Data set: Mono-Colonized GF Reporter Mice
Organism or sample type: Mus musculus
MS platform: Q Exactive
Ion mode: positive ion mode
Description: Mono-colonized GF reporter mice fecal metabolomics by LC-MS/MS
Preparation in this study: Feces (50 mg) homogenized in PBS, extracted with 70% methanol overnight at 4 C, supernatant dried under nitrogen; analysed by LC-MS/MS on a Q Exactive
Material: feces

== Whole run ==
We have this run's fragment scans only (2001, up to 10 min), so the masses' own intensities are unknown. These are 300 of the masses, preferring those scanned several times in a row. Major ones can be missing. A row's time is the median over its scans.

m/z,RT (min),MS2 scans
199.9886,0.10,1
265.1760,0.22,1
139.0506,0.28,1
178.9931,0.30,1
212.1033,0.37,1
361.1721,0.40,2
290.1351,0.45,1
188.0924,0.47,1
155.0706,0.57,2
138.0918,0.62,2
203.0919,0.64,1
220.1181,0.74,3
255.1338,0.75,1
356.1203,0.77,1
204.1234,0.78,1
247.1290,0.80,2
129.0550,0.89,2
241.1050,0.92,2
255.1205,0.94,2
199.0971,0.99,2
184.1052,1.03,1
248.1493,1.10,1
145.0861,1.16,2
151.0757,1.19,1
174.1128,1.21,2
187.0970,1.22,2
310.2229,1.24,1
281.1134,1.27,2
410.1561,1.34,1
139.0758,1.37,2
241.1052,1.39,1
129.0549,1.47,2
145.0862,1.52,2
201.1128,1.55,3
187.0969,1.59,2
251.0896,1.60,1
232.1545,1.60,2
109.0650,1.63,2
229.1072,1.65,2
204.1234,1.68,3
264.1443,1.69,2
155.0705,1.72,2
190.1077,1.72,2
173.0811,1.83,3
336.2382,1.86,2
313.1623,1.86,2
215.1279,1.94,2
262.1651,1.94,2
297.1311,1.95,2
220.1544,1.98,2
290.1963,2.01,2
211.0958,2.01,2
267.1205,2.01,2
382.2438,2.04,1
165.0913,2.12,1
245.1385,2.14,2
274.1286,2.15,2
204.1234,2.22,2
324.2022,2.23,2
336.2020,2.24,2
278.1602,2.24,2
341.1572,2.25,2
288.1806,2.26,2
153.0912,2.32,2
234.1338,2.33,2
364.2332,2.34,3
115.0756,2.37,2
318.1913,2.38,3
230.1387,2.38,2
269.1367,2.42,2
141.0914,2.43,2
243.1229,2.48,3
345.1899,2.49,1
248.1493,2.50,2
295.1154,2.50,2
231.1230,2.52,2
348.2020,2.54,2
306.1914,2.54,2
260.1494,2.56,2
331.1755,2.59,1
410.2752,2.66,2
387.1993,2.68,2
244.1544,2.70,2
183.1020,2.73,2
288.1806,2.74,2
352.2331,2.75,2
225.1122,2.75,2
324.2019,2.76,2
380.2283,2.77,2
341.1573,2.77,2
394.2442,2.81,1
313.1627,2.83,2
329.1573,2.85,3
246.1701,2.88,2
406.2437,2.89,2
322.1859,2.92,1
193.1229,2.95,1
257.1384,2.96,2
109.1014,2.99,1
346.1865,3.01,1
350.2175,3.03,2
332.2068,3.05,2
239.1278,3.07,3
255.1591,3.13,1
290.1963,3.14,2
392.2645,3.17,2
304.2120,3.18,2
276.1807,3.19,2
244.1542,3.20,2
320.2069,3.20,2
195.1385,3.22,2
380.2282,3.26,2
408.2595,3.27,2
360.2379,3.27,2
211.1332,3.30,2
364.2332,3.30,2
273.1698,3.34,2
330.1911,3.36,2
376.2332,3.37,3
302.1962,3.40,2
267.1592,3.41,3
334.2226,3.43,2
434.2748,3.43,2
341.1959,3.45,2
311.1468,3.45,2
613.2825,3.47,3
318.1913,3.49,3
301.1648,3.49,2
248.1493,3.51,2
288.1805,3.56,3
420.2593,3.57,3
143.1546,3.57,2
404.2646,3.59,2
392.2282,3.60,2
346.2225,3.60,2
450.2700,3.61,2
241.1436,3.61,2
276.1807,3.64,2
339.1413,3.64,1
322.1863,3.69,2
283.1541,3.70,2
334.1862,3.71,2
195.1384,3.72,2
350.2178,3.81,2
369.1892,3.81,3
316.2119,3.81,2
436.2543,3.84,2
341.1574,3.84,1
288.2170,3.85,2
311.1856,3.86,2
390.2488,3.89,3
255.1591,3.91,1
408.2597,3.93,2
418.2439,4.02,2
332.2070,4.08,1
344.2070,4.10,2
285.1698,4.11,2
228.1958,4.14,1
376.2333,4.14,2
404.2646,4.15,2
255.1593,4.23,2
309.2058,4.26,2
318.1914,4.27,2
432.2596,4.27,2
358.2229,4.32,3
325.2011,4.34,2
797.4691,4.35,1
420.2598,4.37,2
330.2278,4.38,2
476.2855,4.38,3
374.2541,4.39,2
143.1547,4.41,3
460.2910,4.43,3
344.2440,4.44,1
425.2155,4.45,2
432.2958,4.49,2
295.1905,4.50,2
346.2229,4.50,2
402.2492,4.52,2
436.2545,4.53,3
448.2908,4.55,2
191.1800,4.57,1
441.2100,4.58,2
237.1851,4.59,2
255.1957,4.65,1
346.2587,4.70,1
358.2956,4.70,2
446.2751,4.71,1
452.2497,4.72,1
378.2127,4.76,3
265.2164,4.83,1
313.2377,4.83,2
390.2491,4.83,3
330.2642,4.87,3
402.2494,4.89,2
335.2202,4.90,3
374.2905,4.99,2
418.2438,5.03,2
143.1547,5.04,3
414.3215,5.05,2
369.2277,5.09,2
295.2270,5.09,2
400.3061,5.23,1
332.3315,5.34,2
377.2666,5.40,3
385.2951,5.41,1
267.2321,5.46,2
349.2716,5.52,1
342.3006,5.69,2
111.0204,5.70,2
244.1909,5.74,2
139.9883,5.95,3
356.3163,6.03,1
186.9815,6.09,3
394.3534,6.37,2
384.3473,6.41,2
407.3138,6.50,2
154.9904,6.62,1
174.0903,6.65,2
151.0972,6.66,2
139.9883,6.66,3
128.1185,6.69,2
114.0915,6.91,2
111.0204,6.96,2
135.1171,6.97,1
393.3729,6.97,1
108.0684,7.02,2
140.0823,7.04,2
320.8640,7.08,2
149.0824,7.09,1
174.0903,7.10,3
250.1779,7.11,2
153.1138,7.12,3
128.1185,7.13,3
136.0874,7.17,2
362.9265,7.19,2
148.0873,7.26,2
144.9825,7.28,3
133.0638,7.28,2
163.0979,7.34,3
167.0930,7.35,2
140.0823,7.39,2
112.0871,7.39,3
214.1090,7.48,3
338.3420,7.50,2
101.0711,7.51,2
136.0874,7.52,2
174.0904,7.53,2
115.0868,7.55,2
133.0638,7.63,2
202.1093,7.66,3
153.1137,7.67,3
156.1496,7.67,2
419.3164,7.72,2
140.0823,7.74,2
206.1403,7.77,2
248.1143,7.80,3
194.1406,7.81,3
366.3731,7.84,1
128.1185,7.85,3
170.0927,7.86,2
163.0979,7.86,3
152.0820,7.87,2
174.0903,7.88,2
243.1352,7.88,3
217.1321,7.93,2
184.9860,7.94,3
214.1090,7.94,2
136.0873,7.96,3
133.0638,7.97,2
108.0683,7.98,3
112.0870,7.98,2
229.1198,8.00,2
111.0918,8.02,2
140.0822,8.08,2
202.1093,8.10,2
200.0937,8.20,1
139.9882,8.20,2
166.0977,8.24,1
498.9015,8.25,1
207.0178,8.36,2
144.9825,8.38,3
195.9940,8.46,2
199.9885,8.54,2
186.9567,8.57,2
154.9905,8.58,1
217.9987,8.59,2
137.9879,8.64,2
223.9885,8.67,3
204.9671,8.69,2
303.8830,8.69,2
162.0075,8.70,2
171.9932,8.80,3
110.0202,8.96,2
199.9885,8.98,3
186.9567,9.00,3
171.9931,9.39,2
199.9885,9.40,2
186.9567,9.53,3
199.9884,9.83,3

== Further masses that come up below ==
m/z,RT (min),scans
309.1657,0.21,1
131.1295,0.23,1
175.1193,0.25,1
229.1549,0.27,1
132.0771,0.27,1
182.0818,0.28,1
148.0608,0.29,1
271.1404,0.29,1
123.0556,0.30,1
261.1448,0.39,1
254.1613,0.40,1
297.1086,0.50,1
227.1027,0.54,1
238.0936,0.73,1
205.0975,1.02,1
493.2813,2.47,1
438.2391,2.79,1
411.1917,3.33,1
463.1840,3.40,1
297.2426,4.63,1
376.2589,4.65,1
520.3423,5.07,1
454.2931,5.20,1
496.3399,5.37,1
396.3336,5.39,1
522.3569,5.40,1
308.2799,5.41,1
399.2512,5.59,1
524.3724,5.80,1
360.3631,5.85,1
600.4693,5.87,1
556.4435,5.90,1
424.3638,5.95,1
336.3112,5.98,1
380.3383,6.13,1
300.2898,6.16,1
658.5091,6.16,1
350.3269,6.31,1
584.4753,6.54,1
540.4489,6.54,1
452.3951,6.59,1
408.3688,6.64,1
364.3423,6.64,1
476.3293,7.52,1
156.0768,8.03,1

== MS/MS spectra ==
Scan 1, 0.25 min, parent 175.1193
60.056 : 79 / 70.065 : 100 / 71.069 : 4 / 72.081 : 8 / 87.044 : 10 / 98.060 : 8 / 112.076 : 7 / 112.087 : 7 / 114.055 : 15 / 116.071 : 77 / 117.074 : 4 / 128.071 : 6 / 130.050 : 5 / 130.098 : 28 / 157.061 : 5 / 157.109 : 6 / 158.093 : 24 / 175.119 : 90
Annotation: Neutral formula C6H14N4O2 ([M+H]+); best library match Arginine, SMILES N=C(N)NCCCC(N)C(=O)O. (Organic acids and derivatives / Carboxylic acids and derivatives).
Peaks:
  70.065 = C4H8N+ (C2H7N3O2 lost)
  72.081 = C4H10N+ (C2H5N3O2 lost)
  112.087 = C5H10N3+ (CH5NO2 lost)
  116.071 = C5H10NO2+ (*CCCC(N)C(=O)O)
  130.098 = C5H12N3O+ (CH3NO lost)
  157.109 = C6H13N4O+ (H2O lost)
  158.093 = C6H12N3O2+ (NH3 lost)
  175.119 = C6H15N4O2+ precursor

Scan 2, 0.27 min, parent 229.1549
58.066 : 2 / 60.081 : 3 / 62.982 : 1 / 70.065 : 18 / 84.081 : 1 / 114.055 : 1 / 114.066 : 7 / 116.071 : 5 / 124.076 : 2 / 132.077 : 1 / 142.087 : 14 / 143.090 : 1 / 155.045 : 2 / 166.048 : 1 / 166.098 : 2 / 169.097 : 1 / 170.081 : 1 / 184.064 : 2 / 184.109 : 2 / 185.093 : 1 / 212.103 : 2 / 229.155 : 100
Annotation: [M]+ of C11H21N2O3; best candidate, uncertain: Tmap, CC(C(=O)N1CCCC1C(=O)[O-])[N+](C)(C)C. Likely class: Carboxylic acids and derivatives.
Ranked candidates for C11H20N2O3 [M]+:
  0.66 Tmap, CC(C(=O)N1CCCC1C(=O)[O-])[N+](C)(C)C
  0.34 not listed
Peaks:
  58.066 = C3H8N+ (C8H13NO3 lost)
  60.081 = C3H10N+ (C8H11NO3 lost)
  70.065 = C4H8N+ (C7H13NO3 lost)
  84.081 = C5H10N+ (C6H11NO3 lost)
  114.055 = C5H8NO2+ (C6H13NO lost)
  116.071 = C5H10NO2+ (C6H11NO lost)
  124.076 = C7H10NO+ (C4H11NO2 lost)
  142.087 = C7H12NO2+ (C4H9NO lost)
  169.097 = C8H13N2O2+ (C3H8O lost)
  170.081 = C8H12NO3+ (C3H9N lost)
  185.093 = C8H13N2O3+ (C3H8 lost)
  229.155 = C11H21N2O3+ precursor

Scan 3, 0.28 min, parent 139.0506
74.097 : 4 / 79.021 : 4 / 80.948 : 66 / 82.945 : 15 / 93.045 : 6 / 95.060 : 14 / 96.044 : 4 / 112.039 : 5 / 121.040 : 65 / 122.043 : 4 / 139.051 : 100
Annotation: Likely Urocanic acid, O=C(O)C=Cc1cnc[nH]1 (C6H6N2O2, [M+H]+).

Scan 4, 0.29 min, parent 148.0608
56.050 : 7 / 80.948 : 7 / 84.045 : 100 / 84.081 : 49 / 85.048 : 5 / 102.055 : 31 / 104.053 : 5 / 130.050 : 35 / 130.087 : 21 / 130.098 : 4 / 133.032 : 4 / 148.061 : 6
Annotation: [M+H]+ of C5H9NO4: glutamic acid, NC(CCC(=O)O)C(=O)O. Likely class: Carboxylic acids and derivatives.
Ranked candidates for C5H9NO4 [M+H]+:
  0.98 glutamic acid, NC(CCC(=O)O)C(=O)O
  0.02 not listed
Peaks:
  56.050 = C3H6N+ (C2H4O4 lost)
  84.045 = C4H6NO+ (CH2O2 + H2O lost)
  102.055 = C4H8NO2+ (CH2O2 lost)
  130.050 = C5H8NO3+ (H2O lost)
  148.061 = C5H10NO4+ precursor

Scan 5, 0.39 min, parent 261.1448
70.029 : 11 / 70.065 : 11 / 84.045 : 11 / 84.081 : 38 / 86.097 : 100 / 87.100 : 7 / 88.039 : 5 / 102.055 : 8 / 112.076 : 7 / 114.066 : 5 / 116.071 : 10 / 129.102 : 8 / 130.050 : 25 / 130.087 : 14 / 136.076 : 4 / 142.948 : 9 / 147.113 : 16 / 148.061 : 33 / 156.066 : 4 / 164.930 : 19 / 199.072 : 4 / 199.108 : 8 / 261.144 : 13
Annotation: Formula C11H20N2O5, ion [M+H]+. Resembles Leu-Glu (CC(C)CC(N)C(=O)NC(CCC(=O)O)C(=O)O) but not peak for peak; possibly an isomer. Compound class: Organic acids and derivatives > Carboxylic acids and derivatives.
Peaks:
  70.065 = C4H8N+ (C7H13NO5 lost)
  84.045 = C4H6NO+ (C7H15NO4 lost)
  84.081 = C5H10N+ (C6H11NO5 lost)
  86.097 = C5H12N+ (C6H9NO5 lost)
  102.055 = C4H8NO2+ (C7H13NO3 lost)
  116.071 = C5H10NO2+ (C6H11NO3 lost)
  129.102 = C6H13N2O+ (C5H8O4 lost)
  130.050 = C5H8NO3+ (C6H13NO2 lost)
  130.087 = C6H12NO2+ (C5H9NO3 lost)
  136.076 = C8H10NO+
  147.113 = C6H15N2O2+ (C5H6O3 lost)
  148.061 = C5H10NO4+ (C6H11NO lost)
  261.144 = C11H21N2O5+ precursor

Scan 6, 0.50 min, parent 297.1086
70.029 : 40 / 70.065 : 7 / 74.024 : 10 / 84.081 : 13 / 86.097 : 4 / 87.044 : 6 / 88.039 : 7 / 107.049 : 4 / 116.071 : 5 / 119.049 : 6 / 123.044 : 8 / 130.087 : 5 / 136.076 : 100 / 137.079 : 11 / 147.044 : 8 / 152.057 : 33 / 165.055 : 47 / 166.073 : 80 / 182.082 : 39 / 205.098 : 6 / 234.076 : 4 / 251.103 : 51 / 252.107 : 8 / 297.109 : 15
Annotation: [M+H]+ of C13H16N2O6; best candidate, uncertain: NC(CC(=O)NC(Cc1ccc(O)cc1)C(=O)O)C(=O)O.
Ranked candidates for C13H16N2O6 [M+H]+:
  0.60 NC(CC(=O)NC(Cc1ccc(O)cc1)C(=O)O)C(=O)O
  0.09 Aspartyltyrosine, NC(CC(=O)O)C(=O)NC(Cc1ccc(O)cc1)C(=O)O
  0.31 not listed
Peaks:
  70.029 = C3H4NO+
  70.065 = C4H8N+
  74.024 = C2H4NO2+
  84.081 = C5H10N+
  86.097 = C5H12N+
  87.044 = C4H7O2+
  88.039 = C3H6NO2+
  107.049 = C7H7O+ (C6H10N2O5 lost)
  116.071 = C5H10NO2+ (C8H7NO4 lost)
  119.049 = C8H7O+ (C5H10N2O5 lost)
  123.044 = C7H7O2+ (C6H10N2O4 lost)
  130.087 = C6H12NO2+ (C7H5NO4 lost)
  136.076 = C8H10NO+ (C5H7NO5 lost)
  147.044 = C9H7O2+ (C4H10N2O4 lost)
  165.055 = C9H9O3+ (C4H8N2O3 lost)
  182.082 = C9H12NO3+ (C4H5NO3 lost)
  205.098 = C11H13N2O2+ (C2H4O4 lost)
  234.076 = C12H12NO4+ (CH5NO2 lost)
  251.103 = C12H15N2O4+ (CH2O2 lost)
  297.109 = C13H17N2O6+ precursor

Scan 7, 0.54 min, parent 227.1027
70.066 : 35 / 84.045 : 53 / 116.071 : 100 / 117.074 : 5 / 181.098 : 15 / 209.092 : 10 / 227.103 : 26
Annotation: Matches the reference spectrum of PyroGlu-Pro. Formula C10H14N2O4, ion [M+H]+, structure O=C1CCC(C(=O)N2CCCC2C(=O)O)N1. Class: Organic acids and derivatives / Carboxylic acids and derivatives.
Peaks:
  70.066 = C4H8N+ pyrrolinium (proline/pyrrolidine immonium)
  84.045 = C4H6NO+ (*C1CCC(=O)N1)
  116.071 = C5H10NO2+ (C5H5NO2 lost)
  181.098 = C9H13N2O2+ (CH2O2 lost)
  209.092 = C10H13N2O3+ (H2O lost)
  227.103 = C10H15N2O4+ precursor

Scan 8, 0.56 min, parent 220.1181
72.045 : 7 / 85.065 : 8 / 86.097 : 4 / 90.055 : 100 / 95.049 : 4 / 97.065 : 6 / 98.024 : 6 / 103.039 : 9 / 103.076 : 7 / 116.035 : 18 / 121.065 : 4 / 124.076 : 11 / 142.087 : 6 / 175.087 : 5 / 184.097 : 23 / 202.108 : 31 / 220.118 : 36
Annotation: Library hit: pantothenic acid; C9H17NO5; [M+H]+; CC(C)(CO)C(O)C(=O)NCCC(=O)O. Class: Organic oxygen compounds / Organooxygen compounds.
Peaks:
  72.045 = C3H6NO+ (C6H12O4 lost)
  85.065 = C5H9O+ (C4H9NO4 lost)
  86.097 = C5H12N+ (C4H6O5 lost)
  90.055 = C3H8NO2+ (C6H10O3 lost)
  95.049 = C6H7O+
  98.024 = C4H4NO2+
  103.076 = C5H11O2+ (*C(O)C(C)(C)CO)
  116.035 = C4H6NO3+ (*C(=O)NCCC(=O)O)
  124.076 = C7H10NO+
  142.087 = C7H12NO2+ (C2H6O3 lost)
  184.097 = C9H14NO3+ (2 H2O lost)
  202.108 = C9H16NO4+ (H2O lost)
  220.118 = C9H18NO5+ precursor

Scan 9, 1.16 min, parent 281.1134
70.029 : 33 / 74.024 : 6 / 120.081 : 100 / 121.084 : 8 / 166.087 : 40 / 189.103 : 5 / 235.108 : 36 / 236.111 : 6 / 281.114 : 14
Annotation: [M+H]+ of C13H16N2O5; best candidate, uncertain: beta-aspartyl-phenylalanine, NC(CC(=O)NC(Cc1ccccc1)C(=O)O)C(=O)O.
Ranked candidates for C13H16N2O5 [M+H]+:
  0.62 beta-aspartyl-phenylalanine, NC(CC(=O)NC(Cc1ccccc1)C(=O)O)C(=O)O
  0.05 Asp-Phe, NC(CC(=O)O)C(=O)NC(Cc1ccccc1)C(=O)O
  0.33 not listed
Peaks:
  70.029 = C3H4NO+
  74.024 = C2H4NO2+
  120.081 = C8H10N+ (C5H7NO5 lost)
  166.087 = C9H12NO2+ (C4H5NO3 lost)
  189.103 = C11H13N2O+ (C2H4O4 lost)
  235.108 = C12H15N2O3+ (CH2O2 lost)
  281.114 = C13H17N2O5+ precursor

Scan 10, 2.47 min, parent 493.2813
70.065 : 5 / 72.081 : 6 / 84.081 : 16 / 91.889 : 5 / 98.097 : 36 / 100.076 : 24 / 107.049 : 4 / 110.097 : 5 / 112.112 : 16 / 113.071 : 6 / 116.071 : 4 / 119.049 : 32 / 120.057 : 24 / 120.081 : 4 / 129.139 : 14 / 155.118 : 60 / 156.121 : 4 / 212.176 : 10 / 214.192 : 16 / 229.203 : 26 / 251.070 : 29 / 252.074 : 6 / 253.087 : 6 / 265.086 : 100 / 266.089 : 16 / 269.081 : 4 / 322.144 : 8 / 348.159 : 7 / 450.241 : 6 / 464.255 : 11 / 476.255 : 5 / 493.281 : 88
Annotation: [M+H]+ of C28H36N4O4; a weak lead is O=C1C2c3cc(ccc3OC2c2ccc(O)cc2)C2CC(O)=NCCCN1CCCCNCCCN2 or something close to it.
Ranked candidates for C28H36N4O4 [M+H]+:
  0.37 O=C1C2c3cc(ccc3OC2c2ccc(O)cc2)C2CC(O)=NCCCN1CCCCNCCCN2
  0.06 O=C1CC2NCCCNCCCCN(CCCN1)C(=O)C=Cc1ccc(O)c(c1)Oc1ccc2cc1
  0.04 O=C1CC2NCCCCNCCCN(CCCN1)C(=O)C1c3cc2ccc3OC1c1ccc(O)cc1
  0.04 O=C1CC2NCCCNCCCCN(CCCN1)C(=O)C1c3c(cccc32)OC1c1ccc(O)cc1
  0.49 not listed
Peaks:
  70.065 = C4H8N+
  72.081 = C4H10N+
  84.081 = C5H10N+
  98.097 = C6H12N+
  100.076 = C5H10NO+
  107.049 = C7H7O+
  110.097 = C7H12N+
  112.112 = C7H14N+
  113.071 = C5H9N2O+
  116.071 = C5H10NO2+
  119.049 = C8H7O+
  120.057 = C8H8O+•
  120.081 = C8H10N+
  129.139 = C7H17N2+
  155.118 = C8H15N2O+
  212.176 = C11H22N3O+
  214.192 = C11H24N3O+
  229.203 = C11H25N4O+
  251.070 = C16H11O3+
  253.087 = C16H13O3+
  265.086 = C17H13O3+
  269.081 = C16H13O4+
  322.144 = C20H20NO3+ (C8H17N3O lost)
  348.159 = C22H22NO3+ (C6H15N3O lost)
  450.241 = C26H32N3O4+ (C2H5N lost)
  464.255 = C27H34N3O4+ (CH3N lost)
  476.255 = C28H34N3O4+ (NH3 lost)
  493.281 = C28H37N4O4+ precursor

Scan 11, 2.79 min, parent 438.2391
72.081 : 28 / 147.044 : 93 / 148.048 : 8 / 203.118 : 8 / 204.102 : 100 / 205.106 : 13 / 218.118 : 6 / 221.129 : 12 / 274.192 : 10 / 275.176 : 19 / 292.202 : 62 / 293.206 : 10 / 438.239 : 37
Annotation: [M+H]+ of Dicoumaroyl Spermidine (C25H31N3O4); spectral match. O=C(C=Cc1ccc(O)cc1)NCCCCNCCCNC(=O)C=Cc1ccc(O)cc1. Compound class: Benzenoids / Benzene and substituted derivatives.
Peaks:
  72.081 = C4H10N+
  147.044 = C9H7O2+ coumaroyl acylium
  203.118 = C12H15N2O+
  204.102 = C12H14NO2+ (*CCCNC(=O)C=Cc1ccc(O)cc1)
  221.129 = C12H17N2O2+ (*NCCCNC(=O)C=Cc1ccc(O)cc1)
  274.192 = C16H24N3O+ (C9H8O3 lost)
  275.176 = C16H23N2O2+ (C9H9NO2 lost)
  292.202 = C16H26N3O2+ (C9H6O2 lost)
  438.239 = C25H32N3O4+ precursor

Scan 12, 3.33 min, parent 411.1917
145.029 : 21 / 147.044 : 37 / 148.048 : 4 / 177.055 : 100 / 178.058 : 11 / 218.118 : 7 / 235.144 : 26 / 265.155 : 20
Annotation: Likely COc1cc(C=CC(=O)NCCCCNC(=O)C=Cc2ccc(O)cc2)ccc1O (C23H26N2O5, [M+H]+). Likely class: Cinnamic acids and derivatives.
Ranked candidates for C23H26N2O5 [M+H]+:
  0.71 COc1cc(C=CC(=O)NCCCCNC(=O)C=Cc2ccc(O)cc2)ccc1O
  0.04 Coumaroyl feruloylputrescine, COc1cc(C=CC(=O)N(CCCCN)C(=O)C=Cc2ccc(O)cc2)ccc1O
  0.25 not listed
Peaks:
  145.029 = C9H5O2+
  147.044 = C9H7O2+ coumaroyl acylium
  177.055 = C10H9O3+ feruloyl acylium
  218.118 = C13H16NO2+ (*CCCCNC(=O)C=Cc1ccc(O)cc1)
  235.144 = C13H19N2O2+ (*NCCCCNC(=O)C=Cc1ccc(O)cc1)
  265.155 = C14H21N2O3+ (C9H6O2 lost)

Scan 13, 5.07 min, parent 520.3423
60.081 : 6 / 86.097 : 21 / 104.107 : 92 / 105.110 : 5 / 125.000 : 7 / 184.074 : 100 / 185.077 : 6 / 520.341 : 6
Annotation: Lipid: LPC 18:2 (C26H50NO7P, [M+H]+).
Peaks:
  60.081 = C3H10N+
  86.097 = C5H12N+
  104.107 = C5H14NO+
  125.000 = C2H6O4P+
  184.074 = C5H15NO4P+
  520.341 = C26H51NO7P+ precursor

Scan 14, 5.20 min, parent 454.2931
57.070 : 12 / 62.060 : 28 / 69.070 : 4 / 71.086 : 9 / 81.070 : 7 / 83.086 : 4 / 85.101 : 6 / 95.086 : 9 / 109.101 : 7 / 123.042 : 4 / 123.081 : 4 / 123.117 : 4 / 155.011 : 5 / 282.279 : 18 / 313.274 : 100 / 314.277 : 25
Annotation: Fragments are those of a lysophosphatidylethanolamine. Mass fits LPE 16:0, C21H44NO7P, as [M+H]+.
Peaks:
  57.070 = C4H9+
  62.060 = C2H8NO+
  69.070 = C5H9+
  71.086 = C5H11+
  81.070 = C6H9+
  83.086 = C6H11+
  85.101 = C6H13+
  95.086 = C7H11+
  109.101 = C8H13+
  123.117 = C9H15+
  155.011 = C3H8O5P+
  282.279 = C18H36NO+ (C3H9O6P lost)
  313.274 = C19H37O3+ (C2H8NO4P lost)

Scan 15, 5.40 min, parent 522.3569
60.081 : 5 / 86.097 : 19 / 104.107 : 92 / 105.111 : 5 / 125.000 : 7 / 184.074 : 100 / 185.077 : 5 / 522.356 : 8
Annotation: Fragments are those of a lysophosphatidylcholine. Mass fits LPC 18:1, C26H52NO7P, as [M+H]+.
Peaks:
  60.081 = C3H10N+
  86.097 = C5H12N+
  104.107 = C5H14NO+
  125.000 = C2H6O4P+
  184.074 = C5H15NO4P+
  522.356 = C26H53NO7P+ precursor

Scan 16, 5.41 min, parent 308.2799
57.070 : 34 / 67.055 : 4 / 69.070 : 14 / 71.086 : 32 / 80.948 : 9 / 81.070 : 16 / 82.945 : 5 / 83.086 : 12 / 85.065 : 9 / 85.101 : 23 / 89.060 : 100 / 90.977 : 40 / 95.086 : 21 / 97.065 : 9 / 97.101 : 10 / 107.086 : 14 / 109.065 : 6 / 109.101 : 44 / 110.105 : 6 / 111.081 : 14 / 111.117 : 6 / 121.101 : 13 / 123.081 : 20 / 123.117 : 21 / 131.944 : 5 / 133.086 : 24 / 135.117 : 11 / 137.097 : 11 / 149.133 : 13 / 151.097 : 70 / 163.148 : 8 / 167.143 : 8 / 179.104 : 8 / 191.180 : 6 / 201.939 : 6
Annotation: [M+NH4]+ of C16H34O4; a weak lead is 2-[2-(2-decoxyethoxy)ethoxy]ethanol, CCCCCCCCCCOCCOCCOCCO or something close to it. Likely class: Organooxygen compounds.
Ranked candidates for C16H34O4 [M+NH4]+:
  0.37 2-[2-(2-decoxyethoxy)ethoxy]ethanol, CCCCCCCCCCOCCOCCOCCO
  0.04 2-[2-[2-(7-methylnonoxy)ethoxy]ethoxy]ethanol, CCC(C)CCCCCCOCCOCCOCCO
  0.59 not listed
Peaks:
  57.070 = C4H9+
  67.055 = C5H7+
  69.070 = C5H9+
  71.086 = C5H11+
  81.070 = C6H9+
  83.086 = C6H11+
  85.065 = C5H9O+
  85.101 = C6H13+
  95.086 = C7H11+
  97.065 = C6H9O+
  97.101 = C7H13+
  107.086 = C8H11+
  109.065 = C7H9O+
  109.101 = C8H13+
  111.081 = C7H11O+
  111.117 = C8H15+
  123.117 = C9H15+
  135.117 = C10H15+
  149.133 = C11H17+
  151.097 = C6H15O4+ (C10H23N lost)
  163.148 = C12H19+
  167.143 = C11H19O+
  191.180 = C14H23+

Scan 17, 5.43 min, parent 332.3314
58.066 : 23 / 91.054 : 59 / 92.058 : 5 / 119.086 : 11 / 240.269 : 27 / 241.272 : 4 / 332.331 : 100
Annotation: [M]+ of C23H42N: Benzyl-dimethyl-tetradecylammonium, CCCCCCCCCCCCCC[N+](C)(C)Cc1ccccc1, or an isomer much like it. Likely class: Benzene and substituted derivatives.
Peaks:
  58.066 = C3H8N+
  91.054 = C7H7+
  119.086 = C9H11+
  240.269 = C16H34N+ (C7H8 lost)
  332.331 = C23H42N+ precursor

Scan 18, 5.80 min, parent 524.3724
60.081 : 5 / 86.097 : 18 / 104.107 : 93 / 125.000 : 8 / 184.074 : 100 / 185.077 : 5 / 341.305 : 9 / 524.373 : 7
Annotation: [M+H]+ of LPC 18:0, C26H54NO7P (rule-based lipid annotation).
Peaks:
  60.081 = C3H10N+
  86.097 = C5H12N+
  104.107 = C5H14NO+
  125.000 = C2H6O4P+
  184.074 = C5H15NO4P+
  341.305 = C21H41O3+ (C5H14NO4P lost)
  524.373 = C26H55NO7P+ precursor

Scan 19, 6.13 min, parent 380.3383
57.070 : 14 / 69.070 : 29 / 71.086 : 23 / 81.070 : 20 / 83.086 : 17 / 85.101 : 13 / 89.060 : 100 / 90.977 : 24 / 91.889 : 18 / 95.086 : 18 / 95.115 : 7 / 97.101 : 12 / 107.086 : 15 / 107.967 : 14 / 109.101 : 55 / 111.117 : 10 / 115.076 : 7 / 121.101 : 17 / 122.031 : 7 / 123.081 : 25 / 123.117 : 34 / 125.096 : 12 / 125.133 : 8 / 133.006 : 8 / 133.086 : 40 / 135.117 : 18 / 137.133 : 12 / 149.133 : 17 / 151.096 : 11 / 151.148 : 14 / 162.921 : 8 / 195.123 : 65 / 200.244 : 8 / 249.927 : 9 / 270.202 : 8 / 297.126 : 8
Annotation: [M+NH4]+ of C20H42O5; a weak lead is 3,6,9,12-Tetraoxatetracosan-1-ol, CCCCCCCCCCCCOCCOCCOCCOCCO or something close to it. Likely class: Organooxygen compounds.
Peaks:
  57.070 = C4H9+
  69.070 = C5H9+
  71.086 = C5H11+
  81.070 = C6H9+
  83.086 = C6H11+
  85.101 = C6H13+
  95.086 = C7H11+
  97.101 = C7H13+
  107.086 = C8H11+
  109.101 = C8H13+
  111.117 = C8H15+
  115.076 = C6H11O2+
  123.117 = C9H15+
  125.096 = C8H13O+
  125.133 = C9H17+
  135.117 = C10H15+
  137.133 = C10H17+
  149.133 = C11H17+
  151.096 = C6H15O4+
  151.148 = C11H19+
  195.123 = C8H19O5+ (C12H27N lost)

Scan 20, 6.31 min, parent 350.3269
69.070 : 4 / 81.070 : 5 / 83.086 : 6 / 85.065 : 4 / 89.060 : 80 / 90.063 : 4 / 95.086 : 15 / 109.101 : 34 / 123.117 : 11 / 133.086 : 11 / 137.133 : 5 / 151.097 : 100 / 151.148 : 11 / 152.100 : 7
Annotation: [M+NH4]+ of C19H40O4; a weak lead is 2-[2-(2-tridecoxyethoxy)ethoxy]ethanol, CCCCCCCCCCCCCOCCOCCOCCO or something close to it. Likely class: Organooxygen compounds.
Ranked candidates for C19H40O4 [M+NH4]+:
  0.38 2-[2-(2-tridecoxyethoxy)ethoxy]ethanol, CCCCCCCCCCCCCOCCOCCOCCO
  0.05 2-[2-(2-tridecan-2-yloxyethoxy)ethoxy]ethanol, CCCCCCCCCCCC(C)OCCOCCOCCO
  0.04 2-[2-[2-(11-methyldodecoxy)ethoxy]ethoxy]ethanol, CC(C)CCCCCCCCCCOCCOCCOCCO
  0.53 not listed
Peaks:
  69.070 = C5H9+
  81.070 = C6H9+
  83.086 = C6H11+
  85.065 = C5H9O+
  95.086 = C7H11+
  109.101 = C8H13+
  123.117 = C9H15+
  137.133 = C10H17+
  151.097 = C6H15O4+ (C13H29N lost)
  151.148 = C11H19+

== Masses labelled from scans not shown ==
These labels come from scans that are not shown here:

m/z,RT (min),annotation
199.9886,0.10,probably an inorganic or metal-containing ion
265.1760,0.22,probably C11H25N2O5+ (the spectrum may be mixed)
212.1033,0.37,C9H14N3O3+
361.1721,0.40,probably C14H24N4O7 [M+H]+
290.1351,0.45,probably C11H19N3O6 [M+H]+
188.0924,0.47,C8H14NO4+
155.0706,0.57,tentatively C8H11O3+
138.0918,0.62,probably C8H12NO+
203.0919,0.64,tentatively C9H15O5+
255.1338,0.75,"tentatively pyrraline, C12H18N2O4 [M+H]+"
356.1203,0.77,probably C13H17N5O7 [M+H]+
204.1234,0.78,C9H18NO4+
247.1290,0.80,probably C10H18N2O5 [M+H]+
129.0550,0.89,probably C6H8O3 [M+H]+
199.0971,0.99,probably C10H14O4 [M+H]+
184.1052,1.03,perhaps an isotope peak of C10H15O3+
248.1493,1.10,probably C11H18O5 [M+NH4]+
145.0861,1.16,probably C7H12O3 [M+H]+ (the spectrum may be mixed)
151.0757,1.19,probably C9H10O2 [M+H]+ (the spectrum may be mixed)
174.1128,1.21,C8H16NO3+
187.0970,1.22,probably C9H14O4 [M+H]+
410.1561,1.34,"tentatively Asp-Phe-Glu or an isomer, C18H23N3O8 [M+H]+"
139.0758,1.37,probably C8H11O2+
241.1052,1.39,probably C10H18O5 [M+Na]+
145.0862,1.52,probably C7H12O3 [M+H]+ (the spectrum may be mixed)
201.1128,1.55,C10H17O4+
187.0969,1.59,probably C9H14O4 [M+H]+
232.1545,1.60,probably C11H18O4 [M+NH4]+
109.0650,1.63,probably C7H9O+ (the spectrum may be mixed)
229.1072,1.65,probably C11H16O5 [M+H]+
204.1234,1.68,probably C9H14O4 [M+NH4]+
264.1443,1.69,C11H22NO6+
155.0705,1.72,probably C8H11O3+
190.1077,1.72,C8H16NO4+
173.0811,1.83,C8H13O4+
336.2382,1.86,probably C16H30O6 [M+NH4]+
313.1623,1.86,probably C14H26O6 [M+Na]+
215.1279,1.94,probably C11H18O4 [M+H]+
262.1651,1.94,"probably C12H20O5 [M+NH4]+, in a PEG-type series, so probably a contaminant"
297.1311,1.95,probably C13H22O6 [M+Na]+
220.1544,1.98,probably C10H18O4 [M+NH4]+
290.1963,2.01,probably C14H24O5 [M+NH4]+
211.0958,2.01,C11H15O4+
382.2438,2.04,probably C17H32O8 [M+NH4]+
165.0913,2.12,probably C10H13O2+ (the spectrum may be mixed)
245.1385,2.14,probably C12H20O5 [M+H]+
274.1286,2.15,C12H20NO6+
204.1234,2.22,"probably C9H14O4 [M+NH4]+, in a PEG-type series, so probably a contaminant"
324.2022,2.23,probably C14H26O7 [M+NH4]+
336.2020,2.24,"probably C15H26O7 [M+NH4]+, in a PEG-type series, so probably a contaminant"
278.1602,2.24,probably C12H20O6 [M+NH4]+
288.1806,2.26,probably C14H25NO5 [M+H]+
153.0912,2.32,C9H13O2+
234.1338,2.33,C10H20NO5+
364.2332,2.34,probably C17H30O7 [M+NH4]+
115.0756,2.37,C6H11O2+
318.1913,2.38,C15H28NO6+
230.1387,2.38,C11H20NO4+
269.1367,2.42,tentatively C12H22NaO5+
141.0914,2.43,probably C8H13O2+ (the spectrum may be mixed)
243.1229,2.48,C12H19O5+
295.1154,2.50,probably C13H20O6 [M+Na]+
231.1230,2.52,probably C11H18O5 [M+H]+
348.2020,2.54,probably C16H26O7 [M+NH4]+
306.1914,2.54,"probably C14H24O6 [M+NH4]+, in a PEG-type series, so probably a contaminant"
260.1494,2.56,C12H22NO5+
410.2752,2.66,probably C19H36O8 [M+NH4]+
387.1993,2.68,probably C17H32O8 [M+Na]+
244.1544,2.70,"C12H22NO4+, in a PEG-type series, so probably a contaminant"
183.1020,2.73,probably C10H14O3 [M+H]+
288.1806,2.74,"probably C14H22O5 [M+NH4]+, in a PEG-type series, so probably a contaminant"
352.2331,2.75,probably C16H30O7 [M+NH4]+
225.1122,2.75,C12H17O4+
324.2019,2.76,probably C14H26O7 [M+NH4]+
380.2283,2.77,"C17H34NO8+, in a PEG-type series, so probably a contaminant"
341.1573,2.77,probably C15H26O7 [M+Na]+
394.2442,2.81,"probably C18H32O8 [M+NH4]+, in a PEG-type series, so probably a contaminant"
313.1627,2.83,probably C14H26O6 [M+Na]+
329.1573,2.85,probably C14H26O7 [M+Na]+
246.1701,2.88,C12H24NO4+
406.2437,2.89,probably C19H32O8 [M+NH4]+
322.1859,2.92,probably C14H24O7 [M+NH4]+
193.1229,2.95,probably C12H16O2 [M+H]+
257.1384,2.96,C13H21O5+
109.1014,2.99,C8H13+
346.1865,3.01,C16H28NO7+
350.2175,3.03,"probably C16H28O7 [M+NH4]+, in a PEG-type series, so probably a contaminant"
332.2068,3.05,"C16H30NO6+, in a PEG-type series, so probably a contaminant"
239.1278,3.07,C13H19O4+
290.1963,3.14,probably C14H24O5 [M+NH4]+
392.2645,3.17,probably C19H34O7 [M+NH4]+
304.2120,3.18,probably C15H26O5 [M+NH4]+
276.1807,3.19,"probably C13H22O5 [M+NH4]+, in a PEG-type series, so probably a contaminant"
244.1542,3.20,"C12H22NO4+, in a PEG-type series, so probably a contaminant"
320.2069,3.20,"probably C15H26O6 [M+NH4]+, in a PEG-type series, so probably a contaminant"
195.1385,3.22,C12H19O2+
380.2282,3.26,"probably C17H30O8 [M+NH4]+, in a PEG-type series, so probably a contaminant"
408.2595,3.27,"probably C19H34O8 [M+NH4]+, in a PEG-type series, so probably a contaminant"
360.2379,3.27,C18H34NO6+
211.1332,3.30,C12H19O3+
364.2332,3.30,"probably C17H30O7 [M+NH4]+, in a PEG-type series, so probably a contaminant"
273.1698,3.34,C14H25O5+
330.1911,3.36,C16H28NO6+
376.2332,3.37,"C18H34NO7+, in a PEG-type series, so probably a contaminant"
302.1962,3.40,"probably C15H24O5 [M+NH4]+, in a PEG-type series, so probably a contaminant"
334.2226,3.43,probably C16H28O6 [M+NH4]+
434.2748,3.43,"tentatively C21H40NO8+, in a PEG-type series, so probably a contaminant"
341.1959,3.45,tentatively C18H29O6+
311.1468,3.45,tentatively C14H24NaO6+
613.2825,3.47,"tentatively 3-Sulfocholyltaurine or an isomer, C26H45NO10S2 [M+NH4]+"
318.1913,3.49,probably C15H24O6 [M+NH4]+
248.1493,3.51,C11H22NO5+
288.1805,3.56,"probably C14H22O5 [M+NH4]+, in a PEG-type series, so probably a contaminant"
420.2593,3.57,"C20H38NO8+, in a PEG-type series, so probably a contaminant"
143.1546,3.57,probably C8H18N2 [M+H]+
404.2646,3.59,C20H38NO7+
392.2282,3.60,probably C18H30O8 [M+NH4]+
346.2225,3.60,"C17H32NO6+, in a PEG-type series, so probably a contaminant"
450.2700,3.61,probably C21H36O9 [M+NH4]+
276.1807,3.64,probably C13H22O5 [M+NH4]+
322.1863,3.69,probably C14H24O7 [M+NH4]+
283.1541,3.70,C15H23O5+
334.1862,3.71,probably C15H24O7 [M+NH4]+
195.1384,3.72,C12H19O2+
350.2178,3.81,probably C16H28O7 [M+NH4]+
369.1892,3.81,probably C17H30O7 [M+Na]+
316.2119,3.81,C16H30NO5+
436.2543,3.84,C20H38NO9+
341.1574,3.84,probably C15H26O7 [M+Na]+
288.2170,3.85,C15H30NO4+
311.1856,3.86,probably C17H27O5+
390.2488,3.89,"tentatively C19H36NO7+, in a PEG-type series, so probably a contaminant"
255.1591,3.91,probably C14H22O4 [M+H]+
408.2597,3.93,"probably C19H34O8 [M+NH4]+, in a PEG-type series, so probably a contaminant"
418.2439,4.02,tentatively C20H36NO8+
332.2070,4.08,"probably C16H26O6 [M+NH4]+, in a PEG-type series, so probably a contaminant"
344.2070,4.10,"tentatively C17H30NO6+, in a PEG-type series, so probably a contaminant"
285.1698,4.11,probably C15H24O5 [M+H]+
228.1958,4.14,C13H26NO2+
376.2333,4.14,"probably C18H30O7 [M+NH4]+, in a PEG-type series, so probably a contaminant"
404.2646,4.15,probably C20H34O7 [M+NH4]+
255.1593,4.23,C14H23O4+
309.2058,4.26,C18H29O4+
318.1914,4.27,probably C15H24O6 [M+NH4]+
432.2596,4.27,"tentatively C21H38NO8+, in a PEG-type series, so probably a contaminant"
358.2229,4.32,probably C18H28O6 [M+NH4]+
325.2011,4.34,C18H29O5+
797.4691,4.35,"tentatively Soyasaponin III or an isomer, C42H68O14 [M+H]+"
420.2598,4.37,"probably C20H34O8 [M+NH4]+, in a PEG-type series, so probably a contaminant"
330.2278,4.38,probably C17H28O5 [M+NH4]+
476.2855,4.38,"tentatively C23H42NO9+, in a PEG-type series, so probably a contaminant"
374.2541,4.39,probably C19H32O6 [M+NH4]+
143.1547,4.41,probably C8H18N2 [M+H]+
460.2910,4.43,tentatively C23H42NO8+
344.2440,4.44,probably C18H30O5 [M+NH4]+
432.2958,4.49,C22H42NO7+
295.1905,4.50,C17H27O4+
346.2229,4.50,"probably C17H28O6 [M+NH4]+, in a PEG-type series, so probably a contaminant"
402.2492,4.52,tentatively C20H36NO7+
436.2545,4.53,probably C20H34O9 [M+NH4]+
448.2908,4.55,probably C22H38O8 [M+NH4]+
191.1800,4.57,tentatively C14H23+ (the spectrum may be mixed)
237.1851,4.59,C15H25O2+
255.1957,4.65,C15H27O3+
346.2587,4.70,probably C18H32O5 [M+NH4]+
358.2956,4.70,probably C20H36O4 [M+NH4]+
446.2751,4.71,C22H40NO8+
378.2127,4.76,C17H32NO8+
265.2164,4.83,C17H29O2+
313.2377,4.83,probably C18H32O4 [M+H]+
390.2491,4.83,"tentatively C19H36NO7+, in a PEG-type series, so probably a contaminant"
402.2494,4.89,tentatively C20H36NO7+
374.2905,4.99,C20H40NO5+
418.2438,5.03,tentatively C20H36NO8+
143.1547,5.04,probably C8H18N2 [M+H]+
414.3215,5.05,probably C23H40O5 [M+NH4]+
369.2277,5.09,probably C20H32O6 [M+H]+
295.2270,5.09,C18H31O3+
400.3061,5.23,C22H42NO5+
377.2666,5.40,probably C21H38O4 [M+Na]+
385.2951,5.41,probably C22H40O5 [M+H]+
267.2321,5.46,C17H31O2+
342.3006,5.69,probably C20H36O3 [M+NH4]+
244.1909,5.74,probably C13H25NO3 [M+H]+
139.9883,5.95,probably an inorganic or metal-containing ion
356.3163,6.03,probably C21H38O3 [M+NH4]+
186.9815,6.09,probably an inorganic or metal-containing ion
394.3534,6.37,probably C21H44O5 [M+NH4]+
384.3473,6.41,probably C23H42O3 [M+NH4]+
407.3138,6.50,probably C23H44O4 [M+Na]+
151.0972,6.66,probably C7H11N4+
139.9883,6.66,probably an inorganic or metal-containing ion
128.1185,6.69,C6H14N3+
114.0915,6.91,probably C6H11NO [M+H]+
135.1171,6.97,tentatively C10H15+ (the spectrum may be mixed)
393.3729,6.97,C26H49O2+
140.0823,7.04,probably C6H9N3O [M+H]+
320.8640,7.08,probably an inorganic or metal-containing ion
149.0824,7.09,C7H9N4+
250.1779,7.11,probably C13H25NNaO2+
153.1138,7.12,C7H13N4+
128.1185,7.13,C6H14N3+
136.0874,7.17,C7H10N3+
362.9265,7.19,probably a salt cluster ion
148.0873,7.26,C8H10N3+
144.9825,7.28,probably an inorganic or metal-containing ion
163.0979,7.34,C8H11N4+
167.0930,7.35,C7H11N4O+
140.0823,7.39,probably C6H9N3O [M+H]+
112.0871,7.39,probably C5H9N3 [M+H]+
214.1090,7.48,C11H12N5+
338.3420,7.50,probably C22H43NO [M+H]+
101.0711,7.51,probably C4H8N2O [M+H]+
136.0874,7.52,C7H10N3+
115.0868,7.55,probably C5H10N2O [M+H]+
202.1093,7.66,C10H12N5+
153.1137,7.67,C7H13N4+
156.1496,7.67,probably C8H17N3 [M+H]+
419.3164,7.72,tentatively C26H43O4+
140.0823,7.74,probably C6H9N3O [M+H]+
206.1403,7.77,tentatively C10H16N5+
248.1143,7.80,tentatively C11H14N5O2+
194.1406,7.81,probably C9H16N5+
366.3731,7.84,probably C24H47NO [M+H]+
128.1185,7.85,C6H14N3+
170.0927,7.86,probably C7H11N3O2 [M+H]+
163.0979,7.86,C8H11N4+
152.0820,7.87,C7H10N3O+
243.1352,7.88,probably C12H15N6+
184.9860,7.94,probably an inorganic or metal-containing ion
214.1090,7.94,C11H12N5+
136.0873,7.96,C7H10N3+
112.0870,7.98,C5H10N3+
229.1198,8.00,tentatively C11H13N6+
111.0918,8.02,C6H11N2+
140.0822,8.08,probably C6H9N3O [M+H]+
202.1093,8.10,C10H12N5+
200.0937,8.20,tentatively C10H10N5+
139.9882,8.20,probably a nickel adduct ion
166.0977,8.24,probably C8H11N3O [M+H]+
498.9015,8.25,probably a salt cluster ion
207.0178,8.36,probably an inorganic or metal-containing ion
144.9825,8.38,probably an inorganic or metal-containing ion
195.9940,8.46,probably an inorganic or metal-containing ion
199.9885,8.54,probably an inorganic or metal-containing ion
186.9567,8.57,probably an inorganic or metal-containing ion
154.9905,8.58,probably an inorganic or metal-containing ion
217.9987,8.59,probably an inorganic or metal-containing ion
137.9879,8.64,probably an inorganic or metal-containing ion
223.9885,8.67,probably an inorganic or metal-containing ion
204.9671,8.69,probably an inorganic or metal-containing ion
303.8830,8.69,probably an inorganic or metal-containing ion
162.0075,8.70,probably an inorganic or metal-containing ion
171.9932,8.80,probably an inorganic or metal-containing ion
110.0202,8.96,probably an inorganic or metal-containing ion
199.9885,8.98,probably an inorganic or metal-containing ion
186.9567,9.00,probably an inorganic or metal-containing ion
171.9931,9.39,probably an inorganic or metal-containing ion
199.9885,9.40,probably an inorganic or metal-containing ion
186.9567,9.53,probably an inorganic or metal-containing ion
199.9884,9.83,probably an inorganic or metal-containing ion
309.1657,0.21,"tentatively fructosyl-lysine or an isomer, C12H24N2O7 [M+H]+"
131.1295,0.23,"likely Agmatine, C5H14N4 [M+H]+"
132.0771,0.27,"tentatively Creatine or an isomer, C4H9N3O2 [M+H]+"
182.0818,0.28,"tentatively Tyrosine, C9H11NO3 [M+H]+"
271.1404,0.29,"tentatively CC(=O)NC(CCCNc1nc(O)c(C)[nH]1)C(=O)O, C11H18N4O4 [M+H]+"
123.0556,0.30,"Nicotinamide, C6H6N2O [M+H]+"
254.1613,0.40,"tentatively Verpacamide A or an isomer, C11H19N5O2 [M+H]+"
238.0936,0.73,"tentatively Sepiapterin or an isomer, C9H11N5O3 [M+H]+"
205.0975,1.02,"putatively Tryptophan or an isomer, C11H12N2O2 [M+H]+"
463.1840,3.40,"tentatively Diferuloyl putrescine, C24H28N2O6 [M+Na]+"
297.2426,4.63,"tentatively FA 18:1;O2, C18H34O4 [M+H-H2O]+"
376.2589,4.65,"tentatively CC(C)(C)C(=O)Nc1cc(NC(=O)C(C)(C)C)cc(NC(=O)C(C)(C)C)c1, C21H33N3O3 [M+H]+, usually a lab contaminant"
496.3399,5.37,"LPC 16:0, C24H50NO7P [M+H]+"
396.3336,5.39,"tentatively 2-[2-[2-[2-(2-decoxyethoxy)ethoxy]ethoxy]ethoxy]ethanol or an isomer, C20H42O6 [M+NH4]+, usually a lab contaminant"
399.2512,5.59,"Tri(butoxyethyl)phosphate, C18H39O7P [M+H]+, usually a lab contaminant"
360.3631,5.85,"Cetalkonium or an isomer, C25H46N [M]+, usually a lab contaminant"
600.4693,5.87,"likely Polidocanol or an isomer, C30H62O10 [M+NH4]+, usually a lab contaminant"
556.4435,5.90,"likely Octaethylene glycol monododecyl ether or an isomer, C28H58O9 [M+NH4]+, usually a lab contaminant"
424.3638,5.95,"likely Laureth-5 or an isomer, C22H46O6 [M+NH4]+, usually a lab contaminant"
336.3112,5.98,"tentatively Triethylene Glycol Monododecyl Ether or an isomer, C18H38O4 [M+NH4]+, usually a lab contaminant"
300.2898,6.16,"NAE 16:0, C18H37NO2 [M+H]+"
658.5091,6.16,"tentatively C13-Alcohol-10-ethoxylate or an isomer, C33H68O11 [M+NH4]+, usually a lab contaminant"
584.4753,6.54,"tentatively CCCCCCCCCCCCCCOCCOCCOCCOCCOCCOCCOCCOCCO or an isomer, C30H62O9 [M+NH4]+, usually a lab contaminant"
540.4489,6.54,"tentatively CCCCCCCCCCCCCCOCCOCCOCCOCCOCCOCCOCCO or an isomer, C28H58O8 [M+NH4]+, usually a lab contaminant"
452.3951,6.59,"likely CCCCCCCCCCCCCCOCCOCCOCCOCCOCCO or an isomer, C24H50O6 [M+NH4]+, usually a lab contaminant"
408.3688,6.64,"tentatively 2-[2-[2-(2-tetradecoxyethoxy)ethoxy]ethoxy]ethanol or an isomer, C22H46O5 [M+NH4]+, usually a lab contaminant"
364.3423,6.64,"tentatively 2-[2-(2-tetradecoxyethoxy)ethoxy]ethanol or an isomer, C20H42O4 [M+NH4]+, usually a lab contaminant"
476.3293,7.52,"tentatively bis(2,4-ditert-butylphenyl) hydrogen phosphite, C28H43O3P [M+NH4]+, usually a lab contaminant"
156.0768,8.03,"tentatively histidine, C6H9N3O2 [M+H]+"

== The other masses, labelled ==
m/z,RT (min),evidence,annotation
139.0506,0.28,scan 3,"likely Urocanic acid, C6H6N2O2 [M+H]+"
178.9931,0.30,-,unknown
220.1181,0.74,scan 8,"putatively pantothenic acid, C9H17NO5 [M+H]+"
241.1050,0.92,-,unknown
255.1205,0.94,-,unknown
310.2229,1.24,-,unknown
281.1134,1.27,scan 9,"tentatively beta-aspartyl-phenylalanine, C13H16N2O5 [M+H]+"
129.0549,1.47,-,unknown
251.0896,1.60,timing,probably [M+Na]+ of the molecule that gives 229.1072 (C11H16O5)
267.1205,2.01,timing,"probably [M+Na]+ of the molecule that gives 262.1651 (C12H20O5), in a PEG-type series, so probably a contaminant"
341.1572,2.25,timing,"probably [M+Na]+ of the molecule that gives 336.2020 (C15H26O7), in a PEG-type series, so probably a contaminant"
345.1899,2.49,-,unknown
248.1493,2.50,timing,probably [M+NH4]+ of the molecule that gives 231.1230 (C11H18O5)
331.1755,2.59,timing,probably [M+H]+ of the molecule that gives 348.2020 (C16H26O7)
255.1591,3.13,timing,probably [M+H-H2O]+ of the molecule that gives 290.1963 (C14H24O5)
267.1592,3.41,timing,"probably [M+H-H2O]+ of the molecule that gives 302.1962 (C15H24O5), in a PEG-type series, so probably a contaminant"
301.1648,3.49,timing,probably [M+H]+ of the molecule that gives 318.1913 (C15H24O6)
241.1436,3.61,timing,probably [M+H-H2O]+ of the molecule that gives 276.1807 (C13H22O5)
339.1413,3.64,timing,probably [M+Na]+ of the molecule that gives 334.1862 (C15H24O7)
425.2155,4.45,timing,"probably [M+Na]+ of the molecule that gives 420.2598 (C20H34O8), in a PEG-type series, so probably a contaminant"
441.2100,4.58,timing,probably [M+Na]+ of the molecule that gives 436.2545 (C20H34O9)
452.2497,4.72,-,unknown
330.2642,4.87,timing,probably [M+NH4]+ of the molecule that gives 313.2377 (C18H32O4)
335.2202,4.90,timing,probably [M+Na]+ of the molecule that gives 313.2377 (C18H32O4)
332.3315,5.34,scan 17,"Benzyl-dimethyl-tetradecylammonium or an isomer, C23H42N [M]+, usually a lab contaminant"
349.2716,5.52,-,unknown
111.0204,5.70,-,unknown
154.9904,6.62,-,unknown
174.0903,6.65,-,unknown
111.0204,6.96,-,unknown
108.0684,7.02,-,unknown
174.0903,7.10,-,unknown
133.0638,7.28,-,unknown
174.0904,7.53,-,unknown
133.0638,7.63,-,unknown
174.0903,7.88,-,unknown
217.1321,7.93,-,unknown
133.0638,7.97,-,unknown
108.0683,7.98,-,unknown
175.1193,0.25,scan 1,"putatively Arginine, C6H14N4O2 [M+H]+"
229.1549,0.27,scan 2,"tentatively Tmap, C11H21N2O3 [M]+"
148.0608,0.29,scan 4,"glutamic acid, C5H9NO4 [M+H]+"
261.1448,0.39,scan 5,"tentatively Leu-Glu or an isomer, C11H20N2O5 [M+H]+"
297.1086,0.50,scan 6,"tentatively NC(CC(=O)NC(Cc1ccc(O)cc1)C(=O)O)C(=O)O, C13H16N2O6 [M+H]+"
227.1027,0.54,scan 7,"putatively PyroGlu-Pro, C10H14N2O4 [M+H]+"
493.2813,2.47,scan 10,"tentatively O=C1C2c3cc(ccc3OC2c2ccc(O)cc2)C2CC(O)=NCCCN1CCCCNCCCN2 or an isomer, C28H36N4O4 [M+H]+"
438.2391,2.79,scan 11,"putatively Dicoumaroyl Spermidine, C25H31N3O4 [M+H]+"
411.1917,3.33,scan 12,"likely COc1cc(C=CC(=O)NCCCCNC(=O)C=Cc2ccc(O)cc2)ccc1O, C23H26N2O5 [M+H]+"
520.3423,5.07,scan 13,"LPC 18:2, C26H50NO7P [M+H]+"
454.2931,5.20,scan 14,"LPE 16:0, C21H44NO7P [M+H]+"
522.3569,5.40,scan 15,"LPC 18:1, C26H52NO7P [M+H]+"
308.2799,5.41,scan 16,"tentatively 2-[2-(2-decoxyethoxy)ethoxy]ethanol or an isomer, C16H34O4 [M+NH4]+, usually a lab contaminant"
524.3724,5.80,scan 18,"LPC 18:0, C26H54NO7P [M+H]+"
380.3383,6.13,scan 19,"tentatively 3,6,9,12-Tetraoxatetracosan-1-ol or an isomer, C20H42O5 [M+NH4]+, usually a lab contaminant"
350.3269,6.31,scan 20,"tentatively 2-[2-(2-tridecoxyethoxy)ethoxy]ethanol or an isomer, C19H40O4 [M+NH4]+, usually a lab contaminant"

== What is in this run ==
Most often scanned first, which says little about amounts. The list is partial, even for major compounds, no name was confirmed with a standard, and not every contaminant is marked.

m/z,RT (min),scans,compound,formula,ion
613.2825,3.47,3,tentatively 3-Sulfocholyltaurine or an isomer,C26H45NO10S2,[M+NH4]+
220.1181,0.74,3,putatively pantothenic acid,C9H17NO5,[M+H]+
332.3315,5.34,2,"Benzyl-dimethyl-tetradecylammonium or an isomer, usually a lab contaminant",C23H42N,[M]+
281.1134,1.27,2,tentatively beta-aspartyl-phenylalanine,C13H16N2O5,[M+H]+
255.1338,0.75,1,tentatively pyrraline,C12H18N2O4,[M+H]+
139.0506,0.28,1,likely Urocanic acid,C6H6N2O2,[M+H]+
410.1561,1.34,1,tentatively Asp-Phe-Glu or an isomer,C18H23N3O8,[M+H]+
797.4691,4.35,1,tentatively Soyasaponin III or an isomer,C42H68O14,[M+H]+
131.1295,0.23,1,likely Agmatine,C5H14N4,[M+H]+
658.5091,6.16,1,"tentatively C13-Alcohol-10-ethoxylate or an isomer, usually a lab contaminant",C33H68O11,[M+NH4]+
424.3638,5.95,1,"likely Laureth-5 or an isomer, usually a lab contaminant",C22H46O6,[M+NH4]+
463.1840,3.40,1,tentatively Diferuloyl putrescine,C24H28N2O6,[M+Na]+
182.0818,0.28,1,tentatively Tyrosine,C9H11NO3,[M+H]+
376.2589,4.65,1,"tentatively CC(C)(C)C(=O)Nc1cc(NC(=O)C(C)(C)C)cc(NC(=O)C(C)(C)C)c1, usually a lab contaminant",C21H33N3O3,[M+H]+
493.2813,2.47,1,tentatively O=C1C2c3cc(ccc3OC2c2ccc(O)cc2)C2CC(O)=NCCCN1CCCCNCCCN2 or an isomer,C28H36N4O4,[M+H]+
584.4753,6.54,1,"tentatively CCCCCCCCCCCCCCOCCOCCOCCOCCOCCOCCOCCOCCO or an isomer, usually a lab contaminant",C30H62O9,[M+NH4]+
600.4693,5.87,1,"likely Polidocanol or an isomer, usually a lab contaminant",C30H62O10,[M+NH4]+
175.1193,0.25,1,putatively Arginine,C6H14N4O2,[M+H]+
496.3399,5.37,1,LPC 16:0,C24H50NO7P,[M+H]+
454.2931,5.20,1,LPE 16:0,C21H44NO7P,[M+H]+
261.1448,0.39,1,tentatively Leu-Glu or an isomer,C11H20N2O5,[M+H]+
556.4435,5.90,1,"likely Octaethylene glycol monododecyl ether or an isomer, usually a lab contaminant",C28H58O9,[M+NH4]+
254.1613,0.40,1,tentatively Verpacamide A or an isomer,C11H19N5O2,[M+H]+
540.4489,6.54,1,"tentatively CCCCCCCCCCCCCCOCCOCCOCCOCCOCCOCCOCCO or an isomer, usually a lab contaminant",C28H58O8,[M+NH4]+
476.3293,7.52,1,"tentatively bis(2,4-ditert-butylphenyl) hydrogen phosphite, usually a lab contaminant",C28H43O3P,[M+NH4]+
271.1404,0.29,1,tentatively CC(=O)NC(CCCNc1nc(O)c(C)[nH]1)C(=O)O,C11H18N4O4,[M+H]+
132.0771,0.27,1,tentatively Creatine or an isomer,C4H9N3O2,[M+H]+
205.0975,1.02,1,putatively Tryptophan or an isomer,C11H12N2O2,[M+H]+
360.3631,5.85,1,"Cetalkonium or an isomer, usually a lab contaminant",C25H46N,[M]+
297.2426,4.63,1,tentatively FA 18:1;O2,C18H34O4,[M+H-H2O]+
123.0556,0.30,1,Nicotinamide,C6H6N2O,[M+H]+
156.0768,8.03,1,tentatively histidine,C6H9N3O2,[M+H]+
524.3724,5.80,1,LPC 18:0,C26H54NO7P,[M+H]+
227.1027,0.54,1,putatively PyroGlu-Pro,C10H14N2O4,[M+H]+
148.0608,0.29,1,glutamic acid,C5H9NO4,[M+H]+
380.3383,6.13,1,"tentatively 3,6,9,12-Tetraoxatetracosan-1-ol or an isomer, usually a lab contaminant",C20H42O5,[M+NH4]+
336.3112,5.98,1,"tentatively Triethylene Glycol Monododecyl Ether or an isomer, usually a lab contaminant",C18H38O4,[M+NH4]+
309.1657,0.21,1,tentatively fructosyl-lysine or an isomer,C12H24N2O7,[M+H]+
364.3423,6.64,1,"tentatively 2-[2-(2-tetradecoxyethoxy)ethoxy]ethanol or an isomer, usually a lab contaminant",C20H42O4,[M+NH4]+
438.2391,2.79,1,putatively Dicoumaroyl Spermidine,C25H31N3O4,[M+H]+
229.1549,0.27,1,tentatively Tmap,C11H21N2O3,[M]+
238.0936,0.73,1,tentatively Sepiapterin or an isomer,C9H11N5O3,[M+H]+
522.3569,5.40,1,LPC 18:1,C26H52NO7P,[M+H]+
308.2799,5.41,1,"tentatively 2-[2-(2-decoxyethoxy)ethoxy]ethanol or an isomer, usually a lab contaminant",C16H34O4,[M+NH4]+
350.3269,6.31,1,"tentatively 2-[2-(2-tridecoxyethoxy)ethoxy]ethanol or an isomer, usually a lab contaminant",C19H40O4,[M+NH4]+
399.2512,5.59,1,"Tri(butoxyethyl)phosphate, usually a lab contaminant",C18H39O7P,[M+H]+
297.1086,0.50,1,tentatively NC(CC(=O)NC(Cc1ccc(O)cc1)C(=O)O)C(=O)O,C13H16N2O6,[M+H]+
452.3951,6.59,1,"likely CCCCCCCCCCCCCCOCCOCCOCCOCCOCCO or an isomer, usually a lab contaminant",C24H50O6,[M+NH4]+
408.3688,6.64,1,"tentatively 2-[2-[2-(2-tetradecoxyethoxy)ethoxy]ethoxy]ethanol or an isomer, usually a lab contaminant",C22H46O5,[M+NH4]+
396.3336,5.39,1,"tentatively 2-[2-[2-[2-(2-decoxyethoxy)ethoxy]ethoxy]ethoxy]ethanol or an isomer, usually a lab contaminant",C20H42O6,[M+NH4]+
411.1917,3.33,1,likely COc1cc(C=CC(=O)NCCCCNC(=O)C=Cc2ccc(O)cc2)ccc1O,C23H26N2O5,[M+H]+
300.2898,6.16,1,NAE 16:0,C18H37NO2,[M+H]+
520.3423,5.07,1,LPC 18:2,C26H50NO7P,[M+H]+